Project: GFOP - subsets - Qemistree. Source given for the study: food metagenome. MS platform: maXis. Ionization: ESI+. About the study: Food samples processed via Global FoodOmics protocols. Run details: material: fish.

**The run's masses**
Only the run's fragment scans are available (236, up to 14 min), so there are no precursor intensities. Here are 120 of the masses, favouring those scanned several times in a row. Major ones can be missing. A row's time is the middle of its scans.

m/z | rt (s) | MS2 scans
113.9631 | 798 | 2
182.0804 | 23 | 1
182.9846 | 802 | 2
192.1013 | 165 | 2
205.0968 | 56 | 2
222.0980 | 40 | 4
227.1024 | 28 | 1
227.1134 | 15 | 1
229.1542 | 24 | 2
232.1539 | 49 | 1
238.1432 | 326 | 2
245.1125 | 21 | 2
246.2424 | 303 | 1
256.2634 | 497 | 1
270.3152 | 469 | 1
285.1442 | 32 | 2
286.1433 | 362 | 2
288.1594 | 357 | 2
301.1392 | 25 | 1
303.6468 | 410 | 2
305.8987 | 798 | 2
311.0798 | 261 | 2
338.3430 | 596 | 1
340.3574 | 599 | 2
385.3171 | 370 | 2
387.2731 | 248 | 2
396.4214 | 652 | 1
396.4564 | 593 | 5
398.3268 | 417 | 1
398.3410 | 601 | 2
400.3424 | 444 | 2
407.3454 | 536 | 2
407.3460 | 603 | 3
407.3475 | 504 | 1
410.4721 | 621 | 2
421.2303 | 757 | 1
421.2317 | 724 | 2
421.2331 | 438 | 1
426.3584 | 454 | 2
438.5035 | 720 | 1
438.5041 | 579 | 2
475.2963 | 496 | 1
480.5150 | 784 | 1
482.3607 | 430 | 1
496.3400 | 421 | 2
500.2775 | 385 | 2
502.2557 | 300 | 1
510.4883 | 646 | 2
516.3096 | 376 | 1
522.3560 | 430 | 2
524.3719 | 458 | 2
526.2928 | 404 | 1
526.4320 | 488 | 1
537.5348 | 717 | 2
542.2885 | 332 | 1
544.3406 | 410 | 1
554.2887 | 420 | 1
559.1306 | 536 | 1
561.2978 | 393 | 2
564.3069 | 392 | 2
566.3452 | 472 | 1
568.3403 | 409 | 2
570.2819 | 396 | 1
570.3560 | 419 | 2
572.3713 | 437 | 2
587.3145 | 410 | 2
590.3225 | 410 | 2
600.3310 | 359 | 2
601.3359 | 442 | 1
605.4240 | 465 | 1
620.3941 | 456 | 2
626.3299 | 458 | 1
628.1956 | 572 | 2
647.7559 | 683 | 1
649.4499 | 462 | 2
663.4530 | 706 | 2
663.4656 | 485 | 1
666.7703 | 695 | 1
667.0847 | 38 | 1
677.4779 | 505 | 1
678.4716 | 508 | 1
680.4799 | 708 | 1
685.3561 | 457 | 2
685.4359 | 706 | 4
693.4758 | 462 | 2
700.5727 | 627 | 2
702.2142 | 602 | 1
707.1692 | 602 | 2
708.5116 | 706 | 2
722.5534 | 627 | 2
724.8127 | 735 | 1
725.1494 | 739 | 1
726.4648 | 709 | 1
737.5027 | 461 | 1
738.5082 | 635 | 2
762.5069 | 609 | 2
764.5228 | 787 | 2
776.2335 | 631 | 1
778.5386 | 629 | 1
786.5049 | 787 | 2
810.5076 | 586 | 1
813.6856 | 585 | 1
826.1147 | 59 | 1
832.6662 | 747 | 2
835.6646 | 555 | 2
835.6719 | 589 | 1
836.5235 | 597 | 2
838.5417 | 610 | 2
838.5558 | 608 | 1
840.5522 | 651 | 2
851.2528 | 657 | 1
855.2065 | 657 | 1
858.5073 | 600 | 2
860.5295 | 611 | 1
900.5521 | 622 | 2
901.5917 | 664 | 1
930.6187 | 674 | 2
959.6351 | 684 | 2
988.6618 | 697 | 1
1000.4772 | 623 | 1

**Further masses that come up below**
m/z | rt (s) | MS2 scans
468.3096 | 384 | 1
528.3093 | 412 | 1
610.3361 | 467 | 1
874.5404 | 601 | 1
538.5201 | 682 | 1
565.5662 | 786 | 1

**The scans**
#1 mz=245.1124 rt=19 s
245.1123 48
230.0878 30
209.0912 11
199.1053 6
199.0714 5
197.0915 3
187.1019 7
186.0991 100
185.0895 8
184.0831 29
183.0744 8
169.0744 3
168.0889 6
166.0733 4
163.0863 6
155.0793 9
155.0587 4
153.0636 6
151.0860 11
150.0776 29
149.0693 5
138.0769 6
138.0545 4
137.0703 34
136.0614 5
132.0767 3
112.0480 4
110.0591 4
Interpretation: Likely Palythine, COC1=C(NCC(=O)O)CC(O)(CO)CC1=N (C10H16N2O5, [M+H]+). Estimated probability 0.81.
Peak assignments:
m/z 110.0591 C6H8NO+
m/z 137.0703 C7H9N2O+
m/z 150.0776 C8H10N2O+•
m/z 151.0860 C8H11N2O+
m/z 163.0863 C9H11N2O+
m/z 199.0714 C8H11N2O4+
m/z 209.0912 C10H13N2O3+
m/z 230.0878 C9H14N2O5+•
m/z 245.1123 precursor
Possible structures for C10H16N2O5 [M+H]+ (probability):
Palythine, COC1=C(NCC(=O)O)CC(O)(CO)CC1=N: 81%
something else: 19%

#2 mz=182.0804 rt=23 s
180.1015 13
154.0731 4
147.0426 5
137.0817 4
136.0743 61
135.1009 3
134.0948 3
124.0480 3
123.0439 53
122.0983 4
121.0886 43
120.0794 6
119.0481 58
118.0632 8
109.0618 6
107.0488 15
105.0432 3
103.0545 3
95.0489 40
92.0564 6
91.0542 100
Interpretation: Level 3: C9H11NO3 | [M+H]+ | Tyrosine or isomer | NC(Cc1ccc(O)cc1)C(=O)O Could also be 3-Hydroxyphenylalanine (NC(Cc1cccc(O)c1)C(=O)O).
Peak assignments:
m/z 91.0542 C7H7+
m/z 95.0489 C6H7O+
m/z 103.0545 C8H7+
m/z 107.0488 C7H7O+
m/z 119.0481 C8H7O+
m/z 123.0439 C7H7O2+
m/z 136.0743 C8H10NO+
m/z 147.0426 C9H7O2+

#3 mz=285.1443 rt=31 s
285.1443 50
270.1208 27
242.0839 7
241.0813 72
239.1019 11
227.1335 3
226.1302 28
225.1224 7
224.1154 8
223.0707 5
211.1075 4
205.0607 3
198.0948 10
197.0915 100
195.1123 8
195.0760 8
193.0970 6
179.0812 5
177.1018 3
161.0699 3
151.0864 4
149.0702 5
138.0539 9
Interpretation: [M+H]+ of C13H20N2O5. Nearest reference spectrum Palythene, N(C=CC)C1=C(OC)C(=NCC(=O)O)CC(O)(CO)C1; the fit is partial, so an isomer is as likely. Alternative with the same formula: CCC=NC1=C(OC)C(=NCC(=O)O)CC(O)(CO)C1.
Peak assignments:
m/z 138.0539 C7H8NO2+
m/z 179.0812 C9H11N2O2+
m/z 195.1123 C10H15N2O2+
m/z 197.0915 C9H13N2O3+
m/z 226.1302 C11H18N2O3+•
m/z 239.1019 C11H15N2O4+
m/z 241.0813 C10H13N2O5+
m/z 270.1208 C12H18N2O5+•
m/z 285.1443 precursor

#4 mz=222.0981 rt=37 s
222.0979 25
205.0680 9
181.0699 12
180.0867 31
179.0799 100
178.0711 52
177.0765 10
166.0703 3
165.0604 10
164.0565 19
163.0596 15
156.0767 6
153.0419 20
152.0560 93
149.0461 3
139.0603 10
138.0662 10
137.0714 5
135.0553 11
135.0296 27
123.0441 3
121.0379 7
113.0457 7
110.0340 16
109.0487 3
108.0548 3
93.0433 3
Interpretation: Tentatively 6-Acetylhomopterin, CC(=O)C1=Nc2c(nc(N)[nH]c2=O)NCC1 (C9H11N5O2, [M+H]+). Estimated probability 0.68.
Peak assignments:
m/z 110.0340 C4H4N3O+
m/z 135.0296 C5H3N4O+
m/z 135.0553 C7H7N2O+
m/z 137.0714 C7H9N2O+
m/z 138.0662 C6H8N3O+
m/z 139.0603 C5H7N4O+
m/z 152.0560 C5H6N5O+
m/z 156.0767 C6H10N3O2+
m/z 164.0565 C6H6N5O+
m/z 177.0765 C8H9N4O+
m/z 178.0711 C7H8N5O+
m/z 180.0867 C7H10N5O+
m/z 222.0979 precursor
Possible structures for C9H11N5O2 [M+H]+ (probability):
6-Acetylhomopterin, CC(=O)C1=Nc2c(nc(N)[nH]c2=O)NCC1: 68%
something else: 32%

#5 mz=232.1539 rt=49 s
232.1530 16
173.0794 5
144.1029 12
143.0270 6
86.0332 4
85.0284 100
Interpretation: [M+H]+ of CAR 4:0, C11H21NO4 (rule-based lipid annotation). The spectrum gives chain length, not branching or attachment site.
Peak assignments:
m/z 85.0284 C4H5O2+
m/z 173.0794 C8H13O4+
m/z 232.1530 precursor

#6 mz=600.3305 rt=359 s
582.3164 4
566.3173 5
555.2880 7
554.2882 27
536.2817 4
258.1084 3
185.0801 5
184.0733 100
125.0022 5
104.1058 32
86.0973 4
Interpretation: Probably PC 22:5;O, C30H50NO9P, as [M+H]+. Estimated probability 0.81.
Peak assignments:
m/z 86.0973 C5H12N+
m/z 104.1058 C5H14NO+
m/z 185.0801 C9H13O4+
m/z 554.2882 C28H45NO8P+

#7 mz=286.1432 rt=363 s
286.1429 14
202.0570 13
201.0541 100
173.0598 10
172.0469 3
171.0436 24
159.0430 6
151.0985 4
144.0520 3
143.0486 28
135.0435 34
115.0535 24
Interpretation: Piperine, C17H19NO3, [M+H]+, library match (level 2). SMILES O=C(C=CC=Cc1ccc2c(c1)OCO2)N1CCCCC1.
Peak assignments:
m/z 115.0535 C9H7+
m/z 135.0435 C8H7O2+
m/z 143.0486 C10H7O+
m/z 159.0430 C10H7O2+
m/z 171.0436 C11H7O2+
m/z 173.0598 C11H9O2+
m/z 201.0541 C12H9O3+
m/z 286.1429 precursor

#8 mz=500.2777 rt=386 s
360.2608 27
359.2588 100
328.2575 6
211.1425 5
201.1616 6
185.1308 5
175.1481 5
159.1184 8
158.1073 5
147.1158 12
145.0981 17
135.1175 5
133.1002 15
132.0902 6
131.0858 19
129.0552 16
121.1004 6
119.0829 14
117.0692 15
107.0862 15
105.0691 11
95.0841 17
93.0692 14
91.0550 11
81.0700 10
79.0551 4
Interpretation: Level 3: LPE 20:5 | C25H42NO7P | [M+H]+.
Peak assignments:
m/z 79.0551 C6H7+
m/z 81.0700 C6H9+
m/z 91.0550 C7H7+
m/z 93.0692 C7H9+
m/z 105.0691 C8H9+
m/z 107.0862 C8H11+
m/z 117.0692 C9H9+
m/z 121.1004 C9H13+
m/z 129.0552 C6H9O3+
m/z 131.0858 C10H11+
m/z 133.1002 C10H13+
m/z 135.1175 C10H15+
m/z 147.1158 C11H15+
m/z 175.1481 C13H19+
m/z 185.1308 C14H17+
m/z 359.2588 C23H35O3+

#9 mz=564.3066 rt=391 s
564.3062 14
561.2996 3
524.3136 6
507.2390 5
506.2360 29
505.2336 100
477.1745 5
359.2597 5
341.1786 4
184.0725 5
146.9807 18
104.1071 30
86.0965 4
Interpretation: Probably LPC 20:5, C28H48NO7P, as [M+Na]+. Estimated probability 0.73.
Peak assignments:
m/z 86.0965 C5H12N+
m/z 104.1071 C5H14NO+
m/z 146.9807 C2H5NaO4P+
m/z 505.2336 C25H39NaO7P+
m/z 524.3136 C28H47NO6P+

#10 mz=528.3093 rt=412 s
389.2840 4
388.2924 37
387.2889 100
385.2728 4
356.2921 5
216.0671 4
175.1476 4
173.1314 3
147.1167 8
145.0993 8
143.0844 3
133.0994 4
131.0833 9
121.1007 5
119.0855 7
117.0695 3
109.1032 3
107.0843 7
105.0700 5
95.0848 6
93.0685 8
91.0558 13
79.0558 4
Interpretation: Level 3: LPE 22:5 | C27H46NO7P | [M+H]+.
Peak assignments:
m/z 95.0848 C7H11+
m/z 105.0700 C8H9+
m/z 107.0843 C8H11+
m/z 119.0855 C9H11+
m/z 121.1007 C9H13+
m/z 147.1167 C11H15+
m/z 356.2921 C24H38NO+
m/z 387.2889 C25H39O3+

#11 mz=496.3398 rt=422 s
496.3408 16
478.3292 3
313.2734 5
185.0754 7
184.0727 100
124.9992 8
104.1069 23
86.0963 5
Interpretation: Lipid: LPC 16:0 (C24H50NO7P, [M+H]+).
Peak assignments:
m/z 86.0963 C5H12N+
m/z 104.1069 C5H14NO+
m/z 124.9992 C2H6O4P+
m/z 313.2734 C19H37O3+
m/z 496.3408 precursor

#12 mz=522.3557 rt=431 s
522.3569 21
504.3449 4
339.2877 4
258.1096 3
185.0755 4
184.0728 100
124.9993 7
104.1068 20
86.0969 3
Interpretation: lysophosphatidylcholine; LPC 18:1; C26H52NO7P; [M+H]+.
Peak assignments:
m/z 104.1068 C5H14NO+
m/z 124.9993 C2H6O4P+
m/z 339.2877 C21H39O3+
m/z 504.3449 C26H51NO6P+
m/z 522.3569 precursor

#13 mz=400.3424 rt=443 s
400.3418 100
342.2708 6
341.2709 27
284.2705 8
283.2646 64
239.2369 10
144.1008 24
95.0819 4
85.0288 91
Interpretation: CAR 16:0, C23H45NO4, [M+H]+; acylcarnitine by its class-specific fragments.
Peak assignments:
m/z 85.0288 C4H5O2+
m/z 144.1008 C7H14NO2+
m/z 239.2369 C16H31O+
m/z 400.3418 precursor

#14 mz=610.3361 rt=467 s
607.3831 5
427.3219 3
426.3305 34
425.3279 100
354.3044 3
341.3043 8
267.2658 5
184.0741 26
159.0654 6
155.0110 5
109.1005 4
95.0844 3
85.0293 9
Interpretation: A weak lead: PS 22:1;O, C28H52NO11P, [M+H]+. Estimated probability 0.91.
Peak assignments:
m/z 85.0293 C4H5O2+
m/z 109.1005 C8H13+
m/z 155.0110 C3H8O5P+
m/z 159.0654 C7H11O4+
m/z 267.2658 C18H35O+
m/z 341.3043 C21H41O3+
m/z 425.3279 C25H45O5+

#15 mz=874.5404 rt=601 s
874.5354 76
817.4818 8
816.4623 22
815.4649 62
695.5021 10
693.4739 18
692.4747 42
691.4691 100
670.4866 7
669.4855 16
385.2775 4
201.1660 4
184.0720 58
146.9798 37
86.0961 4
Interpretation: [M+Na]+ of PC 42:11, C50H78NO8P. Estimated probability 0.96.
Peak assignments:
m/z 86.0961 C5H12N+
m/z 815.4649 C47H69NaO8P+
m/z 874.5354 precursor

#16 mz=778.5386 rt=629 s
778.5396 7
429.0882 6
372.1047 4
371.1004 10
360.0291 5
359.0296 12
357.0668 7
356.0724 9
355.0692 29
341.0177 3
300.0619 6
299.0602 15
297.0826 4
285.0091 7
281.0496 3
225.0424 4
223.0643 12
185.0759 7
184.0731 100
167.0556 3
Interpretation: Lipid: PC 36:6 (C44H76NO8P, [M+H]+).

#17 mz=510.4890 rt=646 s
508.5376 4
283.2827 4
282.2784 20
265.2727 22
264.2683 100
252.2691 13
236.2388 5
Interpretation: Level 3: Cer 18:1;O2/14:0 | C32H63NO3 | [M+H]+.
Peak assignments:
m/z 252.2691 C17H34N+
m/z 264.2683 C18H34N+
m/z 282.2784 C18H36NO+

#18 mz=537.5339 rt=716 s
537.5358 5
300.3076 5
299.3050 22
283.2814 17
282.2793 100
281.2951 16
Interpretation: Tentatively N-[2-(hexadecanoylamino)ethyl]hexadecanamide, CCCCCCCCCCCCCCCC(=O)NCCNC(=O)CCCCCCCCCCCCCCC or a related isomer (C34H68N2O2, [M+H]+). Estimated probability 0.68.
Peak assignments:
m/z 281.2951 C18H37N2+
m/z 282.2793 C18H36NO+
m/z 299.3050 C18H39N2O+
m/z 537.5358 precursor

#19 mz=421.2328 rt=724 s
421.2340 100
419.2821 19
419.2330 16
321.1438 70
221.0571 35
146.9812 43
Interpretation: Tentatively Tri(butoxyethyl)phosphate, CCCCOCCOP(=O)(OCCOCCCC)OCCOCCCC (C18H39O7P, [M+Na]+). Estimated probability 0.58.
Peak assignments:
m/z 146.9812 C2H5NaO4P+
m/z 321.1438 C12H27NaO6P+
m/z 421.2340 precursor
Possible structures for C18H39O7P [M+Na]+ (probability):
Tri(butoxyethyl)phosphate, CCCCOCCOP(=O)(OCCOCCCC)OCCOCCCC: 65%
something else: 35%

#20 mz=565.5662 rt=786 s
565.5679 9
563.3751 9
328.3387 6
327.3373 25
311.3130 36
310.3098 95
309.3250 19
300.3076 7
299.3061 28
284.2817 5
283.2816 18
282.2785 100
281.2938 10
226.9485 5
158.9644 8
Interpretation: Tentatively N-[2-(hexadecanoylamino)ethyl]octadecanamide, CCCCCCCCCCCCCCCCCC(=O)NCCNC(=O)CCCCCCCCCCCCCCC or a related isomer (C36H72N2O2, [M+H]+). Estimated probability 0.63.
Peak assignments:
m/z 281.2938 C18H37N2+
m/z 282.2785 C18H36NO+
m/z 299.3061 C18H39N2O+
m/z 309.3250 C20H41N2+
m/z 310.3098 C20H40NO+
m/z 327.3373 C20H43N2O+
m/z 565.5679 precursor

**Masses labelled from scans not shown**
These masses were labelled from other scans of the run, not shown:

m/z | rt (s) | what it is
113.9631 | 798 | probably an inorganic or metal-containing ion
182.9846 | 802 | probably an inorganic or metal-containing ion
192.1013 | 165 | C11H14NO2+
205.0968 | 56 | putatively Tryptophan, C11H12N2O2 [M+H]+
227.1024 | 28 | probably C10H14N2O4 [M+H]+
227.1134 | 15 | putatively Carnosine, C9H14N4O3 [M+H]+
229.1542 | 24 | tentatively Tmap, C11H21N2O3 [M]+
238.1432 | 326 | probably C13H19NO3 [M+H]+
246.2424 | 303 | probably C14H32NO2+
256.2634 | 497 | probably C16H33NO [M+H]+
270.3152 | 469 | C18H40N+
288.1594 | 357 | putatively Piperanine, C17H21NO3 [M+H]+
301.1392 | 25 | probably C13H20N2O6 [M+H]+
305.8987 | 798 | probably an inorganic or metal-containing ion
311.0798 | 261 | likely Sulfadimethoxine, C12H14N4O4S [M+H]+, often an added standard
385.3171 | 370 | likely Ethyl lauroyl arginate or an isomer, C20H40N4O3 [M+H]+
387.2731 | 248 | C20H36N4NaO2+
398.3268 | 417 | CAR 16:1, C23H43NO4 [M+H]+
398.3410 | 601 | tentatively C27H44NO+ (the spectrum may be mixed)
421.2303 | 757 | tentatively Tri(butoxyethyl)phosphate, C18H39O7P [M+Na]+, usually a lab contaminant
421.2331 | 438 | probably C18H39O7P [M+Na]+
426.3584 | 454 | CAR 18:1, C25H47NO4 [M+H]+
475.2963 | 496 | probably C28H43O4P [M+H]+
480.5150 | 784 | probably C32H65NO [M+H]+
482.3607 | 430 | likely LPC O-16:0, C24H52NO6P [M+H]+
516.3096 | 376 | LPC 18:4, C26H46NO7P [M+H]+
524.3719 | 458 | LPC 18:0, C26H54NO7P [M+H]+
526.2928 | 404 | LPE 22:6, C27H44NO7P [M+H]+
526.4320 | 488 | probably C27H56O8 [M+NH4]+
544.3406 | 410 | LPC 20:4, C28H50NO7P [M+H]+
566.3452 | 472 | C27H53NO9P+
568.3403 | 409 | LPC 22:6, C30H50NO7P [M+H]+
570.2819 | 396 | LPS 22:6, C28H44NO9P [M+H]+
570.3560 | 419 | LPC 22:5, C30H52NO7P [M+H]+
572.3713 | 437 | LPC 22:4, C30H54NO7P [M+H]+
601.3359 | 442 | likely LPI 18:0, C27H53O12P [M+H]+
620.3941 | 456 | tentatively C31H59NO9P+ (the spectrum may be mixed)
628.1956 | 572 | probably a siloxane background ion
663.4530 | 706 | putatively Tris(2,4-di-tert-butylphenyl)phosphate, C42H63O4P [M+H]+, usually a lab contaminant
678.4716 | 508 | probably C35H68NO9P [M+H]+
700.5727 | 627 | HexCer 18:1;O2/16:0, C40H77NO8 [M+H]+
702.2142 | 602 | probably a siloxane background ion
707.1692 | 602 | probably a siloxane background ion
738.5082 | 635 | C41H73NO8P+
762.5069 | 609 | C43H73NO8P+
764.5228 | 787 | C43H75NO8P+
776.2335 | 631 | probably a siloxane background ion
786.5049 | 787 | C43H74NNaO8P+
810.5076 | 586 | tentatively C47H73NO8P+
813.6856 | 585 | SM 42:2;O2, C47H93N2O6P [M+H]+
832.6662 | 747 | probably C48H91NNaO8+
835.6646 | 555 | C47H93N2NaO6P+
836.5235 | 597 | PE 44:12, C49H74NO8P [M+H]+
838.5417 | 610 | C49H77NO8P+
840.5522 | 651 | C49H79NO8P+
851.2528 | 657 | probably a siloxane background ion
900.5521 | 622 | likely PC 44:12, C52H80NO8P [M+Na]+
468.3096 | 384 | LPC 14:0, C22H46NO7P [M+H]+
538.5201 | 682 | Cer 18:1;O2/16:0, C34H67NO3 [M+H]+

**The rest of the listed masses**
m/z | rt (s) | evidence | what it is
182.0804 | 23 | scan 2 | tentatively Tyrosine or an isomer, C9H11NO3 [M+H]+
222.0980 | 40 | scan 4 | tentatively 6-Acetylhomopterin, C9H11N5O2 [M+H]+
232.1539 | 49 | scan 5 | CAR 4:0, C11H21NO4 [M+H]+
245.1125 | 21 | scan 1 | likely Palythine, C10H16N2O5 [M+H]+
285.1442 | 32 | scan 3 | tentatively Palythene or an isomer, C13H20N2O5 [M+H]+
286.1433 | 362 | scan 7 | putatively Piperine, C17H19NO3 [M+H]+
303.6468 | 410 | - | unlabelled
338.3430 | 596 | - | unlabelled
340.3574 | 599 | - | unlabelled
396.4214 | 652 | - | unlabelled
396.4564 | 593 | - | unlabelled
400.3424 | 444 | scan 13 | CAR 16:0, C23H45NO4 [M+H]+
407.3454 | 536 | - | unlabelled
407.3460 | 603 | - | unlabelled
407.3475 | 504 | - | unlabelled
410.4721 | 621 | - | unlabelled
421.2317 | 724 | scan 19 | tentatively Tri(butoxyethyl)phosphate, C18H39O7P [M+Na]+, usually a lab contaminant
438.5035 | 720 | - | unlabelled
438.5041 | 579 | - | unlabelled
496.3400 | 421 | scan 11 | LPC 16:0, C24H50NO7P [M+H]+
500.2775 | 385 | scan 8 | LPE 20:5, C25H42NO7P [M+H]+
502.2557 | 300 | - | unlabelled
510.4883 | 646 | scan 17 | Cer 18:1;O2/14:0, C32H63NO3 [M+H]+
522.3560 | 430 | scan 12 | LPC 18:1, C26H52NO7P [M+H]+
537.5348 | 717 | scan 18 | tentatively N-[2-(hexadecanoylamino)ethyl]hexadecanamide or an isomer, C34H68N2O2 [M+H]+, usually a lab contaminant
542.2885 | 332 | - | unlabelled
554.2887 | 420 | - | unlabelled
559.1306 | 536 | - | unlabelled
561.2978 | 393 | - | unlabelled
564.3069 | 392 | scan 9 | likely LPC 20:5, C28H48NO7P [M+Na]+
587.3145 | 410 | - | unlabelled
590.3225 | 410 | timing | probably [M+Na]+ of the molecule that gives 568.3403 (LPC 22:6)
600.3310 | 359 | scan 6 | likely PC 22:5;O, C30H50NO9P [M+H]+
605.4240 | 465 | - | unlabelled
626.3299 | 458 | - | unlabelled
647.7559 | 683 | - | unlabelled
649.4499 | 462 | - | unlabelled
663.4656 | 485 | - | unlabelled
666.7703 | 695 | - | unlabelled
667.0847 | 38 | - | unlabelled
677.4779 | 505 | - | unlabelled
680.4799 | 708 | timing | probably [M+NH4]+ of the molecule that gives 663.4530 (putatively Tris(2,4-di-tert-butylphenyl)phosphate), usually a lab contaminant
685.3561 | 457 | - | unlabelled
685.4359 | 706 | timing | probably [M+Na]+ of the molecule that gives 663.4530 (putatively Tris(2,4-di-tert-butylphenyl)phosphate), usually a lab contaminant
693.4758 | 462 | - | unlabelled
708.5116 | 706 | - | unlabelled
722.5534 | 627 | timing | probably [M+Na]+ of the molecule that gives 700.5727 (HexCer 18:1;O2/16:0)
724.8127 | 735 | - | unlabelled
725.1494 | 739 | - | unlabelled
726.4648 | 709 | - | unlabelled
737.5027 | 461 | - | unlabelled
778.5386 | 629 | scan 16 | PC 36:6, C44H76NO8P [M+H]+
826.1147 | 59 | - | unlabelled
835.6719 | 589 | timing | probably [M+Na]+ of the molecule that gives 813.6856 (SM 42:2;O2)
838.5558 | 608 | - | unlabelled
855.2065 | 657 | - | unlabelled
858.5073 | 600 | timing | probably [M+Na]+ of the molecule that gives 836.5235 (PE 44:12)
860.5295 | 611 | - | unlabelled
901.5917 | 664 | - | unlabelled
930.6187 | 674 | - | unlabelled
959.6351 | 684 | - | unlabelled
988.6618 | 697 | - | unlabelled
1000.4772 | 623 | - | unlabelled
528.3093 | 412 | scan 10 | LPE 22:5, C27H46NO7P [M+H]+
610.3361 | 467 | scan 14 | tentatively PS 22:1;O, C28H52NO11P [M+H]+
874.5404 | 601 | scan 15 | PC 42:11, C50H78NO8P [M+Na]+
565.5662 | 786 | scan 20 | tentatively N-[2-(hexadecanoylamino)ethyl]octadecanamide or an isomer, C36H72N2O2 [M+H]+, usually a lab contaminant

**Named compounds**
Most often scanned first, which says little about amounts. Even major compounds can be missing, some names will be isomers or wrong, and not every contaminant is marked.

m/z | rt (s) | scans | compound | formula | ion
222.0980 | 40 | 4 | tentatively 6-Acetylhomopterin | C9H11N5O2 | [M+H]+
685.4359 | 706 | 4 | putatively Tris(2,4-di-tert-butylphenyl)phosphate, usually a lab contaminant | C42H63O4P | probably [M+Na]+
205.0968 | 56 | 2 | putatively Tryptophan | C11H12N2O2 | [M+H]+
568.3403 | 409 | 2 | LPC 22:6 | C30H50NO7P | [M+H]+
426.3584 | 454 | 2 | CAR 18:1 | C25H47NO4 | [M+H]+
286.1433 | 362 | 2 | putatively Piperine | C17H19NO3 | [M+H]+
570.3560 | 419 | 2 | LPC 22:5 | C30H52NO7P | [M+H]+
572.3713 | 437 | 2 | LPC 22:4 | C30H54NO7P | [M+H]+
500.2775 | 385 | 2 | LPE 20:5 | C25H42NO7P | [M+H]+
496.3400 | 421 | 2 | LPC 16:0 | C24H50NO7P | [M+H]+
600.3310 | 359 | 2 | likely PC 22:5;O | C30H50NO9P | [M+H]+
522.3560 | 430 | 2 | LPC 18:1 | C26H52NO7P | [M+H]+
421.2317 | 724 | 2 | tentatively Tri(butoxyethyl)phosphate, usually a lab contaminant | C18H39O7P | [M+Na]+
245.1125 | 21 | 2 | likely Palythine | C10H16N2O5 | [M+H]+
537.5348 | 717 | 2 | tentatively N-[2-(hexadecanoylamino)ethyl]hexadecanamide or an isomer, usually a lab contaminant | C34H68N2O2 | [M+H]+
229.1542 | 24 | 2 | tentatively Tmap | C11H21N2O3 | [M]+
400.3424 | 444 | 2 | CAR 16:0 | C23H45NO4 | [M+H]+
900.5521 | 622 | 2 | likely PC 44:12 | C52H80NO8P | [M+Na]+
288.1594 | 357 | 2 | putatively Piperanine | C17H21NO3 | [M+H]+
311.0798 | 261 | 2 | likely Sulfadimethoxine, often an added standard | C12H14N4O4S | [M+H]+
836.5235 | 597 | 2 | PE 44:12 | C49H74NO8P | [M+H]+
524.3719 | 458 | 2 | LPC 18:0 | C26H54NO7P | [M+H]+
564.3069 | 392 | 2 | likely LPC 20:5 | C28H48NO7P | [M+Na]+
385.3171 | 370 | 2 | likely Ethyl lauroyl arginate or an isomer | C20H40N4O3 | [M+H]+
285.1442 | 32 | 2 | tentatively Palythene or an isomer | C13H20N2O5 | [M+H]+
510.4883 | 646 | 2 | Cer 18:1;O2/14:0 | C32H63NO3 | [M+H]+
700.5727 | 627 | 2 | HexCer 18:1;O2/16:0 | C40H77NO8 | [M+H]+
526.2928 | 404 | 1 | LPE 22:6 | C27H44NO7P | [M+H]+
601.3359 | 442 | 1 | likely LPI 18:0 | C27H53O12P | [M+H]+
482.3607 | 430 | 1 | likely LPC O-16:0 | C24H52NO6P | [M+H]+
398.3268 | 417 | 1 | CAR 16:1 | C23H43NO4 | [M+H]+
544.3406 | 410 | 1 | LPC 20:4 | C28H50NO7P | [M+H]+
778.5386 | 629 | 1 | PC 36:6 | C44H76NO8P | [M+H]+
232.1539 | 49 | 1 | CAR 4:0 | C11H21NO4 | [M+H]+
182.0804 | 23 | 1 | tentatively Tyrosine or an isomer | C9H11NO3 | [M+H]+
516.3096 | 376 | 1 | LPC 18:4 | C26H46NO7P | [M+H]+
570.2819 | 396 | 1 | LPS 22:6 | C28H44NO9P | [M+H]+
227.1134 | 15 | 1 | putatively Carnosine | C9H14N4O3 | [M+H]+
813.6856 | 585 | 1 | SM 42:2;O2 | C47H93N2O6P | [M+H]+
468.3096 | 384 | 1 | LPC 14:0 | C22H46NO7P | [M+H]+
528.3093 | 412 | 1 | LPE 22:5 | C27H46NO7P | [M+H]+
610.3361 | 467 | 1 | tentatively PS 22:1;O | C28H52NO11P | [M+H]+
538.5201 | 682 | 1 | Cer 18:1;O2/16:0 | C34H67NO3 | [M+H]+
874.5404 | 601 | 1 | PC 42:11 | C50H78NO8P | [M+Na]+
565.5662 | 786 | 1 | tentatively N-[2-(hexadecanoylamino)ethyl]octadecanamide or an isomer, usually a lab contaminant | C36H72N2O2 | [M+H]+